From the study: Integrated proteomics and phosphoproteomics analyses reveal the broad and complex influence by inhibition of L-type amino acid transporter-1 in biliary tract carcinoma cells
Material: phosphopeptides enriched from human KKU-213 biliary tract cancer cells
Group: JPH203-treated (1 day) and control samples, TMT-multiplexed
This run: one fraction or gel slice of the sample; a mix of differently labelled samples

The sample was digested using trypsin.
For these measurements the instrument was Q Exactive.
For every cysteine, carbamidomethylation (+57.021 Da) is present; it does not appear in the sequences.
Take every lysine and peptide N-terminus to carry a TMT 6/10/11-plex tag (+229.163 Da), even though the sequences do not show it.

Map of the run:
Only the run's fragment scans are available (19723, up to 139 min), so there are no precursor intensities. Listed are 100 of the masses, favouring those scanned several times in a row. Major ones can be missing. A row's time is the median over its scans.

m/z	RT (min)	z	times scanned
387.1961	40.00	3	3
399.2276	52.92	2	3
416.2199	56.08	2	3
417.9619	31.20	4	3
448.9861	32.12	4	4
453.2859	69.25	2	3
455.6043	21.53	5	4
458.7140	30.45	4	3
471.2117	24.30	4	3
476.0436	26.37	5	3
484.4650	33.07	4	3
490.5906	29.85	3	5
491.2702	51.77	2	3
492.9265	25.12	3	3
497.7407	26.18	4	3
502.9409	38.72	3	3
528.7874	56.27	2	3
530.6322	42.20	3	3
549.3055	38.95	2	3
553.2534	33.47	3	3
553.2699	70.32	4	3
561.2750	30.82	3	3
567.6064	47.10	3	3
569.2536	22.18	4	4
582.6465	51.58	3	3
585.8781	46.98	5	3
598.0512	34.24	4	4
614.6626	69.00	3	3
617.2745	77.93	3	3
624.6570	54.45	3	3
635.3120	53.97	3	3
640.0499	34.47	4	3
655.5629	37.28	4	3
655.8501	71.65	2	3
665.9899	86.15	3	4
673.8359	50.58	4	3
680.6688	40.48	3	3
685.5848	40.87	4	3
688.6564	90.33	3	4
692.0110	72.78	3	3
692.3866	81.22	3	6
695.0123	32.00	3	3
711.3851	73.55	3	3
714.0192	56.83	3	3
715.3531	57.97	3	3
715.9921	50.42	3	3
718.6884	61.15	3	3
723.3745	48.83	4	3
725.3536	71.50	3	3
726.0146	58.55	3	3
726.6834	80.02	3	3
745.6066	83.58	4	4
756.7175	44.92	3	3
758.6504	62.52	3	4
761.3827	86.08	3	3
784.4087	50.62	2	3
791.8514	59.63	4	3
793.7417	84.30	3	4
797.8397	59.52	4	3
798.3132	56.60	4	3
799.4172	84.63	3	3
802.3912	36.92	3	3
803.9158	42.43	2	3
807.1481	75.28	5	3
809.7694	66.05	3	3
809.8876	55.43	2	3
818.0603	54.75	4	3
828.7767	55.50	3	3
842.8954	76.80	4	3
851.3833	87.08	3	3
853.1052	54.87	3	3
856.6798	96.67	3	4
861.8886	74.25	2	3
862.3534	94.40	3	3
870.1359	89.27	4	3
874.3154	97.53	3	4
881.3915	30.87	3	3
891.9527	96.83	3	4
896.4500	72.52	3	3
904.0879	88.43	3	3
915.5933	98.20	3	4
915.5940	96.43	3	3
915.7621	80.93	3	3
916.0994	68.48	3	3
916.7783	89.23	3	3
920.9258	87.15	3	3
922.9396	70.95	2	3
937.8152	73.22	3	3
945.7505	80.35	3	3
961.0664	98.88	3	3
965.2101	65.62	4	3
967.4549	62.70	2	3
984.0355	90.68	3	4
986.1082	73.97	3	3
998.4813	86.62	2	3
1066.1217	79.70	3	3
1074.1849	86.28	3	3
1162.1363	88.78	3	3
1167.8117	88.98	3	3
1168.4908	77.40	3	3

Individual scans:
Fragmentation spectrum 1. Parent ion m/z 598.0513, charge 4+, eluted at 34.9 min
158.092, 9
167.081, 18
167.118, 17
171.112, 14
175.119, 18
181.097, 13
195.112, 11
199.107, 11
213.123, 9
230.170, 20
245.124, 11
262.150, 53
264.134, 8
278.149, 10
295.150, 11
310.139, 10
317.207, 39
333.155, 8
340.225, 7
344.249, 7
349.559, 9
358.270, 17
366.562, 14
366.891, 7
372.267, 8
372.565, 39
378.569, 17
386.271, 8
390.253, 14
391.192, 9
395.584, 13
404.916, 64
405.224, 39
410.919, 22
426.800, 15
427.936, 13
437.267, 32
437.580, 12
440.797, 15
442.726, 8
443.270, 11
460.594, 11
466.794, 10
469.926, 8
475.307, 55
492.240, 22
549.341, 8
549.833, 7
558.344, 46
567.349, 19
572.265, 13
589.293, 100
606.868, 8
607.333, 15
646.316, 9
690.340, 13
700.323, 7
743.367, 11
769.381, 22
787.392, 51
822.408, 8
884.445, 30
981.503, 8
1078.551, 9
Interpreted peaks: y(1) at 175.119, y(2) at 262.150, y(3) at 391.192, y(4) at 492.240, y(5) at 589.293, y(5)^2 at 295.150, y(6) at 690.340, y(7) at 787.392, y(8) at 884.445, y(8)^2 at 442.726, y(9) at 981.503, y(10) at 1078.551, b(1) at 386.271, b(2)^2 at 372.267, b(3)^2 at 440.797, y(1)-NH3 at 158.092, y(2)-NH3 at 245.124, y(5)-NH3 at 572.265, y(7)-H2O at 769.381, b(4)-H3PO4^2 at 475.307, b(6)-H3PO4^2 at 607.333, internal PP-CO at 167.118, internal PT-CO at 171.112, internal PT-H2O at 181.097, internal PP at 195.112, internal PT at 199.107, cleaved tag at 230.170
Likeliest peptide: RKHS[+79.9663]PS[+79.9663]PPPPTPTESR
Chance of being right: 0.99
Alternatives: -
Source protein: SWI/SNF complex subunit SMARCC1 (SMARCC1, Q92922)

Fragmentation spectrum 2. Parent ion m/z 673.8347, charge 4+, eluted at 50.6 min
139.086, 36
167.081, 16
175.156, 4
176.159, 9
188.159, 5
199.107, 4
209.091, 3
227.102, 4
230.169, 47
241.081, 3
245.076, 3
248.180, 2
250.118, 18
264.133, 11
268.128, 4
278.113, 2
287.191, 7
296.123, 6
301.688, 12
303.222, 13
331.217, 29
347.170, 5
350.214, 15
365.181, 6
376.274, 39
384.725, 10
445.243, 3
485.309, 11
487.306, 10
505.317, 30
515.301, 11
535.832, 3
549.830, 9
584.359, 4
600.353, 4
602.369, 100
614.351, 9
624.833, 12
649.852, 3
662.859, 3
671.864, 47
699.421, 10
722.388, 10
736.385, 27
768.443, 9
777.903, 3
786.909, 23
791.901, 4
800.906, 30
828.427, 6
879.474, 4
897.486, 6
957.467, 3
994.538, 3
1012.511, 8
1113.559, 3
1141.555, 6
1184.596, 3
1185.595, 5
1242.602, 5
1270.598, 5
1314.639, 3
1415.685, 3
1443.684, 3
Interpreted peaks: y(1) at 376.274, y(2) at 505.317, y(3) at 602.369, y(3)^2 at 301.688, y(4) at 699.421, y(4)^2 at 350.214, b(1) at 331.217, b(3) at 515.301, b(5)^2 at 485.309, b(6)^2 at 549.830, b(7)^2 at 614.351, b(8)^2 at 671.864, b(9)^2 at 736.385, b(10)^2 at 800.906, y(3)-H2O at 584.359, y(5)-H3PO4 at 768.443, y(5)-H3PO4^2 at 384.725, y(6)-H3PO4 at 897.486, y(7)-H3PO4 at 994.538, b(8)-H2O^2 at 662.859, b(10)-H2O^2 at 791.901, a(1) at 303.222, a(3) at 487.306, internal EP-CO at 199.107, internal EP-H2O at 209.091, internal EP at 227.102, internal ED at 245.076, internal PKEED at 828.427, internal PKEEDE at 957.467, cleaved tag at 230.169
Likeliest peptide: TPSPKEEDEEPES[+79.9663]PPEK
Chance of being right: 0.99
Alternatives: -
Source protein: Nuclear ubiquitous casein and cyclin-dependent kinase substrate 1 (NUCKS1, Q9H1E3)

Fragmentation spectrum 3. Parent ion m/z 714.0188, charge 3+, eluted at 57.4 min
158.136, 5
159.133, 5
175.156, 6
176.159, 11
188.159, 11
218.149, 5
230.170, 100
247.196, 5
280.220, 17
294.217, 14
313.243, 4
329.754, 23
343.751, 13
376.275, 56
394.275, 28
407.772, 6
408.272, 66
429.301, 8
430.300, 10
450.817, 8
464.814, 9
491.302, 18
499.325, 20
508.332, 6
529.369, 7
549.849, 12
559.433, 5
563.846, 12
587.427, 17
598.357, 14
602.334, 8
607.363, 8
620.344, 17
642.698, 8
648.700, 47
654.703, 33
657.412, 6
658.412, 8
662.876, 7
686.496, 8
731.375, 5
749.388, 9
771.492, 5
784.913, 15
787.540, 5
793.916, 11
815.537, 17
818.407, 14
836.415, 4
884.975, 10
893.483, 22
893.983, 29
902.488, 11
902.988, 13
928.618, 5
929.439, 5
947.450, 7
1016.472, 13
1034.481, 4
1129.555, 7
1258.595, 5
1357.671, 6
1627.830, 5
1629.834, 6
Interpreted peaks: y(1) at 376.275, y(2) at 491.302, y(3) at 620.344, y(4) at 749.388, b(1) at 587.427, b(1)^2 at 294.217, b(2) at 686.496, b(2)^2 at 343.751, b(3) at 815.537, b(3)^2 at 408.272, b(4) at 928.618, b(4)^2 at 464.814, y(3)-H2O at 602.334, y(4)-H2O at 731.375, y(5)-H3PO4 at 818.407, y(6)-H3PO4 at 947.450, b(5)-H3PO4^2 at 499.325, b(6)-H3PO4^2 at 563.846, a(1) at 559.433, a(3) at 787.540, cleaved tag at 230.170
Likeliest peptide: KVELS[+79.9663]ES[+79.9663]EEDK
Chance of being right: 0.99
Alternatives: -
Source protein: Serine/arginine repetitive matrix protein 1 (SRRM1, Q8IYB3)

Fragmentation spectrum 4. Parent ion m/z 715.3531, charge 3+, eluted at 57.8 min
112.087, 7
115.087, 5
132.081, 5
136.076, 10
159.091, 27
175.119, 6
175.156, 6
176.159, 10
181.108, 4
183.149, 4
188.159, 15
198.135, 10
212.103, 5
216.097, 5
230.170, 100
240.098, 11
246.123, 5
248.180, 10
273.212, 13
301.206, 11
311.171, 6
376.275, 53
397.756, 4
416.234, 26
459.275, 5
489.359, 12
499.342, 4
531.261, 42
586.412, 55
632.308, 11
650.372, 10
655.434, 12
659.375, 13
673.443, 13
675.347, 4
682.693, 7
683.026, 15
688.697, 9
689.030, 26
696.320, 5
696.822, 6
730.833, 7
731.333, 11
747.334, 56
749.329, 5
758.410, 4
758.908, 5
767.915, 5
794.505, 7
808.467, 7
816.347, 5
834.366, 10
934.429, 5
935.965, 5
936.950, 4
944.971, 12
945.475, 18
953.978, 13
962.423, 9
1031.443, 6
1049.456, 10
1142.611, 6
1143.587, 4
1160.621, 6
Interpreted peaks: y(1) at 376.275, y(2) at 489.359, y(3) at 586.412, b(1) at 301.206, b(2) at 416.234, b(3) at 531.261, b(4) at 632.308, b(5) at 747.334, b(6) at 834.366, b(7) at 962.423, b(8) at 1049.456, b(10)^2 at 696.320, y(4)-H3PO4 at 655.434, y(9)-H3PO4^2 at 650.372, y(11)-H3PO4^2 at 758.410, b(8)-H2O at 1031.443, b(11)-H3PO4^2 at 730.833, a(1) at 273.212, a(7) at 934.429, prec-H3PO4^3 at 682.693, internal SQ at 216.097, immonium R-NH3 at 112.087, immonium W at 159.091, cleaved tag at 230.170, prec-H3PO4^3 iso1 at 683.026, b(10)^2 iso1 at 696.822, b(11)-H3PO4^2 iso1 at 731.333, y(11)-H3PO4^2 iso1 at 758.908
Likeliest peptide: ADDTDSQSWRS[+79.9663]PLK
Chance of being right: 0.90
Alternatives: ADDTDSQS[+79.9663]WRSPLK (prob. 0.10)
Same sequence; the site is what is uncertain.
Source protein: Isoform 8 of Filamin-B (FLNB, O75369-8)

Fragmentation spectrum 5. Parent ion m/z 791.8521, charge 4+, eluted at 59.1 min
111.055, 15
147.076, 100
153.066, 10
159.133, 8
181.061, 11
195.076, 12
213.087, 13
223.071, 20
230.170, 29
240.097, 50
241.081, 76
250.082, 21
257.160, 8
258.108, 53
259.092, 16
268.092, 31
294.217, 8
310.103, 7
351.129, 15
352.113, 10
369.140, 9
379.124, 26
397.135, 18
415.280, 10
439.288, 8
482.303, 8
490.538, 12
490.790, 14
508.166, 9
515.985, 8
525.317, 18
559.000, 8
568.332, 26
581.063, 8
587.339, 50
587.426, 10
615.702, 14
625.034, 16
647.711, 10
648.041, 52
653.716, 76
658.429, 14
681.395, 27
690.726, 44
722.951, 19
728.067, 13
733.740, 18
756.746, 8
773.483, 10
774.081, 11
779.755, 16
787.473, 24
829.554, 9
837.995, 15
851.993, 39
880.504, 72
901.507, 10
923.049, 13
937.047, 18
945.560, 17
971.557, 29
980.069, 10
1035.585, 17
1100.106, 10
Interpreted peaks: y(1) at 147.076, b(1) at 587.426, b(1)^2 at 294.217, b(3) at 829.554, b(3)^2 at 415.280, b(5)^2 at 658.429, b(5)^3 at 439.288, b(6)^2 at 722.951, b(6)^3 at 482.303, b(7)^2 at 787.473, b(7)^3 at 525.317, b(8)^2 at 851.993, b(8)^3 at 568.332, b(9)^2 at 880.504, b(9)^3 at 587.339, b(10)^2 at 937.047, b(10)^3 at 625.034, y(2)-H2O at 258.108, y(2)-NH3 at 259.092, b(11)-H3PO4^2 at 971.557, b(12)-H3PO4^2 at 1035.585, b(13)-H3PO4^2 at 1100.106, cleaved tag at 230.170
Likeliest peptide: KLEKEEEEGIS[+79.9663]QES[+79.9663]S[+79.9663]EEEQ
Chance of being right: 0.98
Alternatives: -
Source protein: High mobility group protein HMG-I/HMG-Y (HMGA1, P17096)

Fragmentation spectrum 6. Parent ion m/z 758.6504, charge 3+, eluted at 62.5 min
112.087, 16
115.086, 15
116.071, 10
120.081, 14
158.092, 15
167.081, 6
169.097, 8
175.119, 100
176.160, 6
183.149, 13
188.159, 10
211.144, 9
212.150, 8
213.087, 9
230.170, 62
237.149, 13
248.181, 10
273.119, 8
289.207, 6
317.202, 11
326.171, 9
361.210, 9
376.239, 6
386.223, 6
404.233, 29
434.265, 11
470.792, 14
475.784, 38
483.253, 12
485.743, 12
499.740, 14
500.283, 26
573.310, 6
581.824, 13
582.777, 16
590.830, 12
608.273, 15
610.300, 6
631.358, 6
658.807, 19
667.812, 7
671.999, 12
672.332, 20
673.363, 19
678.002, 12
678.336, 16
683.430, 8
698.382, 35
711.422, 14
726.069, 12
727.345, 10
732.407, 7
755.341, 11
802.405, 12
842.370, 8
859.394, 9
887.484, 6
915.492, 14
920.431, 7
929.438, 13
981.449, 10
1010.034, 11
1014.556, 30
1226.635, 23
Interpreted peaks: y(1) at 175.119, y(4) at 500.283, y(6) at 698.382, b(1) at 361.210, b(3) at 608.273, b(4) at 755.341, b(5) at 842.370, b(6)^2 at 499.740, y(1)-NH3 at 158.092, y(2)-NH3 at 273.119, y(4)-NH3 at 483.253, b(6)-NH3 at 981.449, b(8)-H3PO4^2 at 582.777, a(4) at 727.345, internal PLD at 326.171, immonium R-NH3 at 112.087, immonium F at 120.081, cleaved tag at 230.170
Likeliest peptide: MSCFSRPS[+79.9663]M[+15.9949]S[+79.9663]PTPLDR
Chance of being right: 0.95
Alternatives: -
Source protein: Serine/arginine repetitive matrix protein 2 (SRRM2, Q9UQ35)

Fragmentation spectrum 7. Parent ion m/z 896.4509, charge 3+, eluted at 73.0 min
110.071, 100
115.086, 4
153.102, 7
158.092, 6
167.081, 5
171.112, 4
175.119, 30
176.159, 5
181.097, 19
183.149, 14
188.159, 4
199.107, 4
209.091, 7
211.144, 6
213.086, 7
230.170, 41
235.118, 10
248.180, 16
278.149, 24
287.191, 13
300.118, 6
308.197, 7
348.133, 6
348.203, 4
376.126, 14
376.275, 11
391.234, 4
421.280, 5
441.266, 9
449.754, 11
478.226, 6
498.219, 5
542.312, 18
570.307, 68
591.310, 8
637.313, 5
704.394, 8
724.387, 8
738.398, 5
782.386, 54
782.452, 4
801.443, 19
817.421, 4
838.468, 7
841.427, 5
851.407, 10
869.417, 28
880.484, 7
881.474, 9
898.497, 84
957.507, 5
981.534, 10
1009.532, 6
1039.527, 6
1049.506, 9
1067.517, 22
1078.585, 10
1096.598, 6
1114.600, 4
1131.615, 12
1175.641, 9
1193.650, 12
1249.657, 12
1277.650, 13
Interpreted peaks: y(1) at 175.119, y(4) at 478.226, y(5) at 591.310, y(6) at 704.394, y(7) at 801.443, y(8) at 898.497, y(8)^2 at 449.754, y(11)^2 at 637.313, b(1) at 287.191, b(3) at 441.266, b(4) at 570.307, b(6) at 782.386, b(7) at 869.417, b(9) at 1067.517, b(11) at 1277.650, y(1)-NH3 at 158.092, y(8)-H2O at 880.484, y(8)-NH3 at 881.474, y(9)-H3PO4 at 981.534, y(10)-H3PO4 at 1078.585, y(11)-H3PO4 at 1175.641, b(7)-H2O at 851.407, b(9)-H2O at 1049.506, a(4) at 542.312, a(7) at 841.427, a(9) at 1039.527, a(11) at 1249.657, internal PT-CO at 171.112, internal PT-H2O at 181.097, internal PL-CO at 183.149, internal PT at 199.107, internal PL at 211.144, internal PD at 213.086, internal HP at 235.118, internal PDS at 300.118, internal PPI at 308.197, internal PLH at 348.203, internal PPT[+79.9663] at 376.126, internal PPIL at 421.280, internal PDSPT at 498.219, immonium H at 110.071, cleaved tag at 230.170
Likeliest peptide: GPGEPDSPTPLHPPT[+79.9663]PPILSTDR
Chance of being right: 0.99
Alternatives: -
Source protein: Histone-lysine N-methyltransferase 2A (KMT2A, Q03164)

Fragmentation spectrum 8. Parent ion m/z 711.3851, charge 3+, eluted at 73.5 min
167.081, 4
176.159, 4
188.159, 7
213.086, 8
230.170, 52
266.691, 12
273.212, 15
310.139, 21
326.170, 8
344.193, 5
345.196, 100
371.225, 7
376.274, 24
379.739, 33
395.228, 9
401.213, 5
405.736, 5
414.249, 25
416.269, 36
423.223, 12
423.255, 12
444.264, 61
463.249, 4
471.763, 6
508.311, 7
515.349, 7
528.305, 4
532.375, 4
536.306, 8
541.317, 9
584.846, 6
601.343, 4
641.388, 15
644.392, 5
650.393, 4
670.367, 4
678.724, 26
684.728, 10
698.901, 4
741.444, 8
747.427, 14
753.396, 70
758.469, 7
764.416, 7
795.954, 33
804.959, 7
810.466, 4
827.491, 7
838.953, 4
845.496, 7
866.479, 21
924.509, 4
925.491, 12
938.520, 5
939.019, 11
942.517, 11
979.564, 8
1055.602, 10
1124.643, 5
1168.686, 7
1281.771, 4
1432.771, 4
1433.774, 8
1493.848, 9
Interpreted peaks: y(1) at 376.274, y(2) at 532.375, y(2)^2 at 266.691, y(4) at 758.469, y(4)^2 at 379.739, b(1) at 345.196, b(2) at 444.264, b(3) at 541.317, b(5) at 753.396, b(6) at 866.479, b(7) at 979.564, y(2)-NH3 at 515.349, y(3)-NH3 at 644.392, y(4)-NH3 at 741.444, y(4)-NH3^2 at 371.225, y(5)-H3PO4 at 827.491, y(5)-H3PO4^2 at 414.249, y(6)-H3PO4 at 942.517, y(6)-H3PO4^2 at 471.763, y(7)-H3PO4 at 1055.602, y(7)-H3PO4^2 at 528.305, y(8)-H3PO4 at 1168.686, y(8)-H3PO4^2 at 584.846, y(9)-H3PO4 at 1281.771, y(9)-H3PO4^2 at 641.388, y(10)-H3PO4^2 at 698.901, y(11)-H3PO4 at 1493.848, y(11)-H3PO4^2 at 747.427, y(12)-H3PO4^2 at 795.954, y(13)-H3PO4^2 at 845.496, a(2) at 416.269, prec-H3PO4^3 at 678.724, internal PD at 213.086, internal PPD at 310.139, internal PDI at 326.170, internal PPDI at 423.223, internal PPDIL at 536.306, cleaved tag at 230.170
Likeliest peptide: DVPPDILLDS[+79.9663]PERK
Chance of being right: 0.99
Alternatives: -
Source protein: Nipped-B-like protein (NIPBL, Q6KC79)

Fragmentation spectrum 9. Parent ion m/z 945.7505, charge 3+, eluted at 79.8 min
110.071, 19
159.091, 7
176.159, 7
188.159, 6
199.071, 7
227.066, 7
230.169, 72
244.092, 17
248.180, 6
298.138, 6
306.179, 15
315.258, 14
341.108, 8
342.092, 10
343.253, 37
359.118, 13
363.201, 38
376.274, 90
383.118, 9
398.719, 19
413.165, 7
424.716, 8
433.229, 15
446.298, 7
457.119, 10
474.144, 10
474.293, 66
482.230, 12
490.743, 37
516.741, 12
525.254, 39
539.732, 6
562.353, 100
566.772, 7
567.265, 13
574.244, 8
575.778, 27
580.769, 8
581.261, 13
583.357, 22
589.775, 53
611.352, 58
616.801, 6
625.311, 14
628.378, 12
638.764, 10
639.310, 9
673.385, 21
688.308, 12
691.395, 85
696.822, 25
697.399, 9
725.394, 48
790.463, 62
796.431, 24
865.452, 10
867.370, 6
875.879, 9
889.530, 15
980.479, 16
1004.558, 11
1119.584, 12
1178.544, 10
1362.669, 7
Interpreted peaks: y(1) at 376.274, y(2) at 562.353, y(3) at 691.395, y(4) at 790.463, y(5) at 889.530, y(6) at 1004.558, y(7) at 1119.584, y(9) at 1362.669, b(1) at 343.253, b(2) at 474.293, b(3) at 611.352, b(3)^2 at 306.179, b(4) at 725.394, b(4)^2 at 363.201, b(5) at 796.431, b(5)^2 at 398.719, b(7)^2 at 539.732, y(3)-H2O at 673.385, b(6)-H3PO4 at 865.452, b(6)-H3PO4^2 at 433.229, b(7)-H3PO4 at 980.479, b(7)-H3PO4^2 at 490.743, b(8)-H3PO4^2 at 574.244, b(9)-H3PO4^2 at 638.764, a(1) at 315.258, a(2) at 446.298, a(3) at 583.357, a(4) at 697.399, internal DQ at 244.092, internal DQD at 359.118, internal DQDD at 474.144, immonium H at 110.071, immonium W at 159.091, cleaved tag at 230.169
Likeliest peptide: LMHNAS[+79.9663]DS[+79.9663]EVDQDDVVEWK
Chance of being right: 0.99
Alternatives: -
Source protein: Activity-dependent neuroprotector homeobox protein (ADNP, Q9H2P0)

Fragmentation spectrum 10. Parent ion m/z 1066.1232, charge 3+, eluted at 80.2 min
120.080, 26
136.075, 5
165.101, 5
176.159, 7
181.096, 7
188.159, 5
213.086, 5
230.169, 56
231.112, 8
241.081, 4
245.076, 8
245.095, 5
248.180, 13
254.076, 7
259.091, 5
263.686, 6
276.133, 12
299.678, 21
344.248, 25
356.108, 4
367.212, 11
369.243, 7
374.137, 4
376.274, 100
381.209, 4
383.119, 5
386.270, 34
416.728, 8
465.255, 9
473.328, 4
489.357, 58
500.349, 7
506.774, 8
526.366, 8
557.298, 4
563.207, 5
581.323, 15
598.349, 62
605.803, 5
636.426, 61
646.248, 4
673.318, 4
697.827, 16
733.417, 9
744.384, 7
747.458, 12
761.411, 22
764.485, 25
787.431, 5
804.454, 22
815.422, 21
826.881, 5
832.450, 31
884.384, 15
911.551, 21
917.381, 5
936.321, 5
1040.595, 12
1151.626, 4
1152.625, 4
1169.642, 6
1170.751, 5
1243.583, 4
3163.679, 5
Interpreted peaks: y(1) at 376.274, y(2) at 489.357, y(3) at 636.426, y(4) at 764.485, y(5) at 911.551, y(6) at 1040.595, y(7) at 1169.642, b(1) at 386.270, b(3) at 598.349, b(3)^2 at 299.678, b(4) at 761.411, b(4)^2 at 381.209, b(5) at 832.450, b(5)^2 at 416.728, b(6)^2 at 465.255, y(4)-NH3 at 747.458, y(7)-H2O at 1151.626, b(3)-NH3 at 581.323, b(4)-NH3 at 744.384, b(5)-NH3 at 815.422, a(4) at 733.417, a(5) at 804.454, internal PD at 213.086, internal EE-H2O at 241.081, internal DE at 245.076, internal PM[+15.9949] at 245.095, internal EE at 259.091, internal FQ at 276.133, internal PM[+15.9949]E at 374.137, immonium F at 120.080, immonium Y at 136.075, cleaved tag at 230.169, y(7)-H2O iso1 at 1152.625
Likeliest peptide: RPDYAPM[+15.9949]ES[+79.9663]S[+79.9663]DEEDEEFQFIK
Chance of being right: 0.99
Alternatives: -
Source protein: Microfibrillar-associated protein 1 (MFAP1, P55081)

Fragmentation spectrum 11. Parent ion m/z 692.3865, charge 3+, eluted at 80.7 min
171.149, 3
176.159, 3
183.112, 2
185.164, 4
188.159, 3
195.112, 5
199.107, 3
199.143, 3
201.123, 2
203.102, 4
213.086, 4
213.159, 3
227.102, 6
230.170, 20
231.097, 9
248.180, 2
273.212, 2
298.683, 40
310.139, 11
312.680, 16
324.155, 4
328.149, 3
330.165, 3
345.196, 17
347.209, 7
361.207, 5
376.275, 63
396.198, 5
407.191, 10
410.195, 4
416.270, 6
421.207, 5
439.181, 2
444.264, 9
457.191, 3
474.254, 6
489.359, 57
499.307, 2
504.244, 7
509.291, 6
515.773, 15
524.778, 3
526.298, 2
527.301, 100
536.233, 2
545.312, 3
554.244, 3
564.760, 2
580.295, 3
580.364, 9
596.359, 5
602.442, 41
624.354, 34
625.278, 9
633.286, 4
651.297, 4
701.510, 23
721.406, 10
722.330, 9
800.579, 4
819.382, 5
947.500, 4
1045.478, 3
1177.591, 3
Interpreted peaks: y(1) at 376.275, y(2) at 489.359, y(3) at 602.442, y(4) at 701.510, y(5) at 800.579, y(8)^2 at 580.364, b(1) at 345.196, b(2) at 444.264, b(3) at 625.278, b(4) at 722.330, b(5) at 819.382, b(7) at 1045.478, b(3)-H3PO4 at 527.301, b(4)-H3PO4 at 624.354, b(5)-H3PO4 at 721.406, b(7)-H3PO4 at 947.500, b(9)-H3PO4 at 1177.591, a(2) at 416.270, internal VV-CO at 171.149, internal VL-CO at 185.164, internal PP at 195.112, internal PE-CO at 199.107, internal VV at 199.143, internal ET-CO at 203.102, internal ET-H2O at 213.086, internal VL at 213.159, internal PE at 227.102, internal ET at 231.097, internal PET-H2O at 310.139, internal PPE at 324.155, internal PET at 328.149, internal TEV at 330.165, internal PPPE at 421.207, internal PETE at 457.191, internal PPETE at 554.244, internal PPPETE at 651.297, cleaved tag at 230.170
Likeliest peptide: DVT[+79.9663]PPPETEVVLIK
Chance of being right: 0.99
Alternatives: -
Source protein: Microtubule-associated protein 4 (MAP4, P27816)

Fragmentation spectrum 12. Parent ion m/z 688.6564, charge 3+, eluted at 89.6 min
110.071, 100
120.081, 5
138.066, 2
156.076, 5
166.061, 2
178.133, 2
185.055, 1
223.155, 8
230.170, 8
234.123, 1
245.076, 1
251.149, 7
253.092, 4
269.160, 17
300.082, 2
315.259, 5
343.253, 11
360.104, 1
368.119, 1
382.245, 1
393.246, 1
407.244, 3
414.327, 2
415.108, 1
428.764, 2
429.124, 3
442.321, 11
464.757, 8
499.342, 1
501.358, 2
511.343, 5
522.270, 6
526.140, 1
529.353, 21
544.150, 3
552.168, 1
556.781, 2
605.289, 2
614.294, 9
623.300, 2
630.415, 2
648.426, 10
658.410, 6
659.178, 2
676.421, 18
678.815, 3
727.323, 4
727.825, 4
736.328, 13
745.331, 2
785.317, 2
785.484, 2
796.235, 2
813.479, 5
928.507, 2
Interpreted peaks: y(2) at 269.160, y(3) at 382.245, b(1) at 343.253, b(2) at 442.321, b(3) at 529.353, b(4) at 676.421, b(5) at 813.479, b(5)^2 at 407.244, b(6) at 928.507, b(6)^2 at 464.757, b(7)^2 at 522.270, b(11)^2 at 785.317, y(2)-H2O at 251.149, b(3)-H2O at 511.343, b(4)-H2O at 658.410, b(8)-H3PO4^2 at 556.781, b(9)-H3PO4^2 at 614.294, b(10)-H3PO4^2 at 678.815, b(11)-H3PO4^2 at 736.328, a(1) at 315.259, a(2) at 414.327, a(3) at 501.358, a(4) at 648.426, a(5) at 785.484, internal DE at 245.076, internal HD at 253.092, internal DED at 360.104, internal HDD at 368.119, immonium H at 110.071, immonium F at 120.081, cleaved tag at 230.170
Likeliest peptide: LVSFHDDS[+79.9663]DEDLLHI
Chance of being right: 0.99
Alternatives: -
Source protein: Cation-independent mannose-6-phosphate receptor (IGF2R, P11717)

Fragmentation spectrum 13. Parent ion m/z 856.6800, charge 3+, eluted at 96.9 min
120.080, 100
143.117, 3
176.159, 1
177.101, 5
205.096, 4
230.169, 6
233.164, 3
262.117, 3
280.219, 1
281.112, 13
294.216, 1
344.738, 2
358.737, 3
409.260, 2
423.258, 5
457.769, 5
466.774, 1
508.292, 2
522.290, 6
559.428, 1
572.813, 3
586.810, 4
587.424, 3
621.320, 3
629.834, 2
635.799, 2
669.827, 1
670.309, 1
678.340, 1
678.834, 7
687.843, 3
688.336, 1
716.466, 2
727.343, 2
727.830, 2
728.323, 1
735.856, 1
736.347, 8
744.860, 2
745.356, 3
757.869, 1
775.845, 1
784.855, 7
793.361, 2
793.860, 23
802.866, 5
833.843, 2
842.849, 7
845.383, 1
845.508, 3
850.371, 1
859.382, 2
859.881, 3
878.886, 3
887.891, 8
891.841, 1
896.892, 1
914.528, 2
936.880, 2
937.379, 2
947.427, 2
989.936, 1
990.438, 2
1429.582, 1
Interpreted peaks: y(2) at 281.112, b(1) at 587.424, b(1)^2 at 294.216, b(2) at 716.466, b(2)^2 at 358.737, b(3) at 845.508, b(3)^2 at 423.258, b(6)^2 at 635.799, b(10)^2 at 891.841, b(4)-H3PO4 at 914.528, b(4)-H3PO4^2 at 457.769, b(5)-H3PO4^2 at 522.290, b(6)-H3PO4^2 at 586.810, b(7)-H3PO4^2 at 670.309, b(10)-H3PO4^2 at 842.849, b(12)-H3PO4^2 at 936.880, a(1) at 559.428, internal GF-CO at 177.101, internal GF at 205.096, internal GFG at 262.117, immonium F at 120.080, cleaved tag at 230.169, b(12)-H3PO4^2 iso1 at 937.379
Likeliest peptide: KEES[+79.9663]EES[+79.9663]DDDMGFGLFD
Chance of being right: 0.99
Alternatives: -
Source protein: Large ribosomal subunit protein P2 (RPLP2, P05387) (or a close relative)

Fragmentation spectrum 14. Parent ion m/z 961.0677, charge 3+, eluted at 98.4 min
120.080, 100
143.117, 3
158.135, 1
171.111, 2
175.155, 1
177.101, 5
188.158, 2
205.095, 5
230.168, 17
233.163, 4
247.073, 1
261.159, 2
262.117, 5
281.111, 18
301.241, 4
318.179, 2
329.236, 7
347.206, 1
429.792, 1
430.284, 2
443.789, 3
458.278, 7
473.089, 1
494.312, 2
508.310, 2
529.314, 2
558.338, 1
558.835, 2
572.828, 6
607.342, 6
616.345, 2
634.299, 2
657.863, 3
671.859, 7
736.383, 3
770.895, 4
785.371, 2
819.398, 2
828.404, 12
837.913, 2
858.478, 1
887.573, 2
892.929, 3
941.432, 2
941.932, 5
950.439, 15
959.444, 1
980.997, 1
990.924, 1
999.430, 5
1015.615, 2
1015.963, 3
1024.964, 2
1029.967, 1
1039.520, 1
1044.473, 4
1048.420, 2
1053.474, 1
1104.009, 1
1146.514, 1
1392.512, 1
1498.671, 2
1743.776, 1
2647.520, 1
Interpreted peaks: y(2) at 281.111, b(1) at 329.236, b(2) at 458.278, b(3) at 529.314, b(4)^2 at 443.789, b(5) at 1015.615, b(5)^2 at 508.310, b(6)^2 at 572.828, b(9)^2 at 785.371, b(13)^2 at 1048.420, b(7)-H3PO4^2 at 607.342, b(8)-H3PO4^2 at 671.859, b(9)-H3PO4^2 at 736.383, b(13)-H3PO4^2 at 999.430, a(1) at 301.241, a(2) at 430.284, internal GL-CO at 143.117, internal GL at 171.111, internal GF-CO at 177.101, internal GF at 205.095, internal LF-CO at 233.163, internal DM at 247.073, internal LF at 261.159, internal GFG at 262.117, internal FGL at 318.179, internal EAK at 558.338, internal KEE at 616.345, immonium F at 120.080, cleaved tag at 230.168
Likeliest peptide: VEAKEES[+79.9663]EES[+79.9663]DEDMGFGLFD
Chance of being right: 0.99
Alternatives: -
Source protein: Putative ribosomal protein uL10-like (RPLP0P6, Q8NHW5) (or a close relative)

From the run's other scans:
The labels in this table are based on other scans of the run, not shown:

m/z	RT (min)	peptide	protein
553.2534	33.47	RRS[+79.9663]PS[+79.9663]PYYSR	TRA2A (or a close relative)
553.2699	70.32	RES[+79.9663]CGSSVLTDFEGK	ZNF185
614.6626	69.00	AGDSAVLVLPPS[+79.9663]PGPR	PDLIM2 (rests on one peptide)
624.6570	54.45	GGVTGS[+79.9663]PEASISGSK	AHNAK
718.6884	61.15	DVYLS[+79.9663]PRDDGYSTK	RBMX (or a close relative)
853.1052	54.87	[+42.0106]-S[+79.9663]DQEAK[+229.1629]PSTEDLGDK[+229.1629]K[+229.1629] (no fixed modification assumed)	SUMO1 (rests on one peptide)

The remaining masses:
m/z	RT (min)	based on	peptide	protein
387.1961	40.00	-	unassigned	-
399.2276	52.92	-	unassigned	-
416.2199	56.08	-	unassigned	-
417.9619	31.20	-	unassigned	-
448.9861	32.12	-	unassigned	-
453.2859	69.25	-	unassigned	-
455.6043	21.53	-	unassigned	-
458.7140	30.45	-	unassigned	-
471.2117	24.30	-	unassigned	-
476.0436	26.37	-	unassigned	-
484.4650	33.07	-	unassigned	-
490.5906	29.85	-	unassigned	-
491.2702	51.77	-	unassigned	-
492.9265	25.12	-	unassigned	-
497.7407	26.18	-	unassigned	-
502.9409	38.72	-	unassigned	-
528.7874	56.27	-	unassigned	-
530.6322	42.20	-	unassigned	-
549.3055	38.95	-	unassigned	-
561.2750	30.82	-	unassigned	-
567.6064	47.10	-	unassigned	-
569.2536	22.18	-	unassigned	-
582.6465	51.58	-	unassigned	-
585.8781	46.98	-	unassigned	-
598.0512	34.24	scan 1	RKHS[+79.9663]PS[+79.9663]PPPPTPTESR	SMARCC1
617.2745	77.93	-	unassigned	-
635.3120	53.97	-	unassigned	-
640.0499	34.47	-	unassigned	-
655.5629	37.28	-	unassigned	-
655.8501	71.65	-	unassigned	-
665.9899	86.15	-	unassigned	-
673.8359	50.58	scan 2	TPSPKEEDEEPES[+79.9663]PPEK	NUCKS1
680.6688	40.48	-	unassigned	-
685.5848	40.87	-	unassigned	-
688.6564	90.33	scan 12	LVSFHDDS[+79.9663]DEDLLHI	IGF2R
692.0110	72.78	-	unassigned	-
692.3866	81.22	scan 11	DVT[+79.9663]PPPETEVVLIK	MAP4
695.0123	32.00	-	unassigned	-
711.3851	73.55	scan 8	DVPPDILLDS[+79.9663]PERK	NIPBL
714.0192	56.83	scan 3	KVELS[+79.9663]ES[+79.9663]EEDK	SRRM1
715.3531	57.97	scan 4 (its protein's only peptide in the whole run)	ADDTDSQSWRS[+79.9663]PLK (site uncertain)	FLNB (rests on one peptide)
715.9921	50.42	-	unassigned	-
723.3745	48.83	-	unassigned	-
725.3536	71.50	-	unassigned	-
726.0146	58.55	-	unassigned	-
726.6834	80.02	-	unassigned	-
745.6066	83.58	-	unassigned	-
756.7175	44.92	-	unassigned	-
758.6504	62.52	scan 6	MSCFSRPS[+79.9663]M[+15.9949]S[+79.9663]PTPLDR	SRRM2
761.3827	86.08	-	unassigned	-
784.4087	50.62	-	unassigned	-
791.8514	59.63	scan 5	KLEKEEEEGIS[+79.9663]QES[+79.9663]S[+79.9663]EEEQ	HMGA1
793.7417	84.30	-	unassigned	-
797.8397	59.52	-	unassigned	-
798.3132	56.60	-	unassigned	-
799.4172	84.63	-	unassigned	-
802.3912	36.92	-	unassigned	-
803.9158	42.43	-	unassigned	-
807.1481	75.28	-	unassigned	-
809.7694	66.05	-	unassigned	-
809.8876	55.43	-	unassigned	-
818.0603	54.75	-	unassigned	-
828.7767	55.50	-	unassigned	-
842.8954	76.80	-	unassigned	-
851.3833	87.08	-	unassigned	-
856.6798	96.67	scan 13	KEES[+79.9663]EES[+79.9663]DDDMGFGLFD	RPLP2 (or a close relative)
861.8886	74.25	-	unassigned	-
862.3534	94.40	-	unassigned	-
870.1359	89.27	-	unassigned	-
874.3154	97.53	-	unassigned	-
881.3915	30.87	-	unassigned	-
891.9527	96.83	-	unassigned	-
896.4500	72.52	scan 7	GPGEPDSPTPLHPPT[+79.9663]PPILSTDR	KMT2A
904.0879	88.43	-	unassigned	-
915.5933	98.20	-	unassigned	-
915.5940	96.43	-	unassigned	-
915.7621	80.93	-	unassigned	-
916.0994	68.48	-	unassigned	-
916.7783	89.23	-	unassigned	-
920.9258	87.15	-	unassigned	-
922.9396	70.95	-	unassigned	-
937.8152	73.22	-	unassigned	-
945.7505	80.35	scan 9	LMHNAS[+79.9663]DS[+79.9663]EVDQDDVVEWK	ADNP
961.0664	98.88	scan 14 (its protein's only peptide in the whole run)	VEAKEES[+79.9663]EES[+79.9663]DEDMGFGLFD	RPLP0P6 (or a close relative) (rests on one peptide)
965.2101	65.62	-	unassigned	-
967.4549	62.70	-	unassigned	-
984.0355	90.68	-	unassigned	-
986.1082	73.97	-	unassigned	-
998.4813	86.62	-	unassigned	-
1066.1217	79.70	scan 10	RPDYAPM[+15.9949]ES[+79.9663]S[+79.9663]DEEDEEFQFIK	MFAP1
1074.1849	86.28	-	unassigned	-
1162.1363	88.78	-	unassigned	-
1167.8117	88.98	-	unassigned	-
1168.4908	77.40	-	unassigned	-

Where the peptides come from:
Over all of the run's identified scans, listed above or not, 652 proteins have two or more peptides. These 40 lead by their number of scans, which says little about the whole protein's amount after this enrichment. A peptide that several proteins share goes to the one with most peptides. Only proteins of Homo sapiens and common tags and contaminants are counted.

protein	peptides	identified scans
Serine/arginine repetitive matrix protein 2 (SRRM2, Q9UQ35)	68	175
Serine/arginine repetitive matrix protein 1 (SRRM1, Q8IYB3)	30	175
Neuroblast differentiation-associated protein AHNAK (AHNAK, Q09666)	19	59
Plectin (PLEC, Q15149)	14	54
Prelamin-A/C (LMNA, P02545)	14	48
Thyroid hormone receptor-associated protein 3 (THRAP3, Q9Y2W1)	11	48
High mobility group protein HMG-I/HMG-Y (HMGA1, P17096)	4	45
Bcl-2-associated transcription factor 1 (BCLAF1, Q9NYF8)	15	43
Nucleophosmin (NPM1, P06748)	14	43
Isoform 5 of Splicing factor 1 (SF1, Q15637-5)	2	41
Reticulon-4 (RTN4, Q9NQC3)	4	40
TP53-binding protein 1 (TP53BP1, Q12888)	18	35
Large ribosomal subunit protein P2 (RPLP2, P05387)	3	35
Microtubule-associated protein 4 (MAP4, P27816)	6	34
Nuclear ubiquitous casein and cyclin-dependent kinase substrate 1 (NUCKS1, Q9H1E3)	6	31
Proliferation marker protein Ki-67 (MKI67, P46013)	16	29
Zinc finger CCCH domain-containing protein 13 (ZC3H13, Q5T200)	14	28
LIM domain only protein 7 (LMO7, Q8WWI1)	13	26
Microfibrillar-associated protein 1 (MFAP1, P55081)	3	26
Apoptotic chromatin condensation inducer in the nucleus (ACIN1, Q9UKV3)	8	25
Treacle protein (TCOF1, Q13428)	9	24
RNA-binding protein 12B (RBM12B, Q8IXT5)	5	24
RNA-binding protein 14 (RBM14, Q96PK6)	3	24
Mediator of DNA damage checkpoint protein 1 (MDC1, Q14676)	14	22
Microtubule-associated protein 1B (MAP1B, P46821)	8	22
Liprin-beta-1 (PPFIBP1, Q86W92)	6	22
Ran-binding protein 3 (RANBP3, Q9H6Z4)	2	22
Catenin delta-1 (CTNND1, O60716)	9	21
Nuclear receptor corepressor 2 (NCOR2, Q9Y618)	9	21
Coiled-coil domain-containing protein 86 (CCDC86, Q9H6F5)	8	21
Desmoplakin (DSP, P15924)	6	20
SH3 domain-binding protein 1 (SH3BP1, Q9Y3L3)	3	20
Peptidyl-prolyl cis-trans isomerase G (PPIG, Q13427)	9	19
Keratin, type I cytoskeletal 19 (KRT19, P08727)	8	19
Hepatoma-derived growth factor (HDGF, P51858)	7	19
RNA-binding motif protein, X chromosome (RBMX, P38159)	7	19
Interleukin enhancer-binding factor 3 (ILF3, Q12906)	4	19
Nipped-B-like protein (NIPBL, Q6KC79)	3	19
Septin-2 (SEPTIN2, Q15019)	2	19
TBC1 domain family member 10B (TBC1D10B, Q4KMP7)	7	18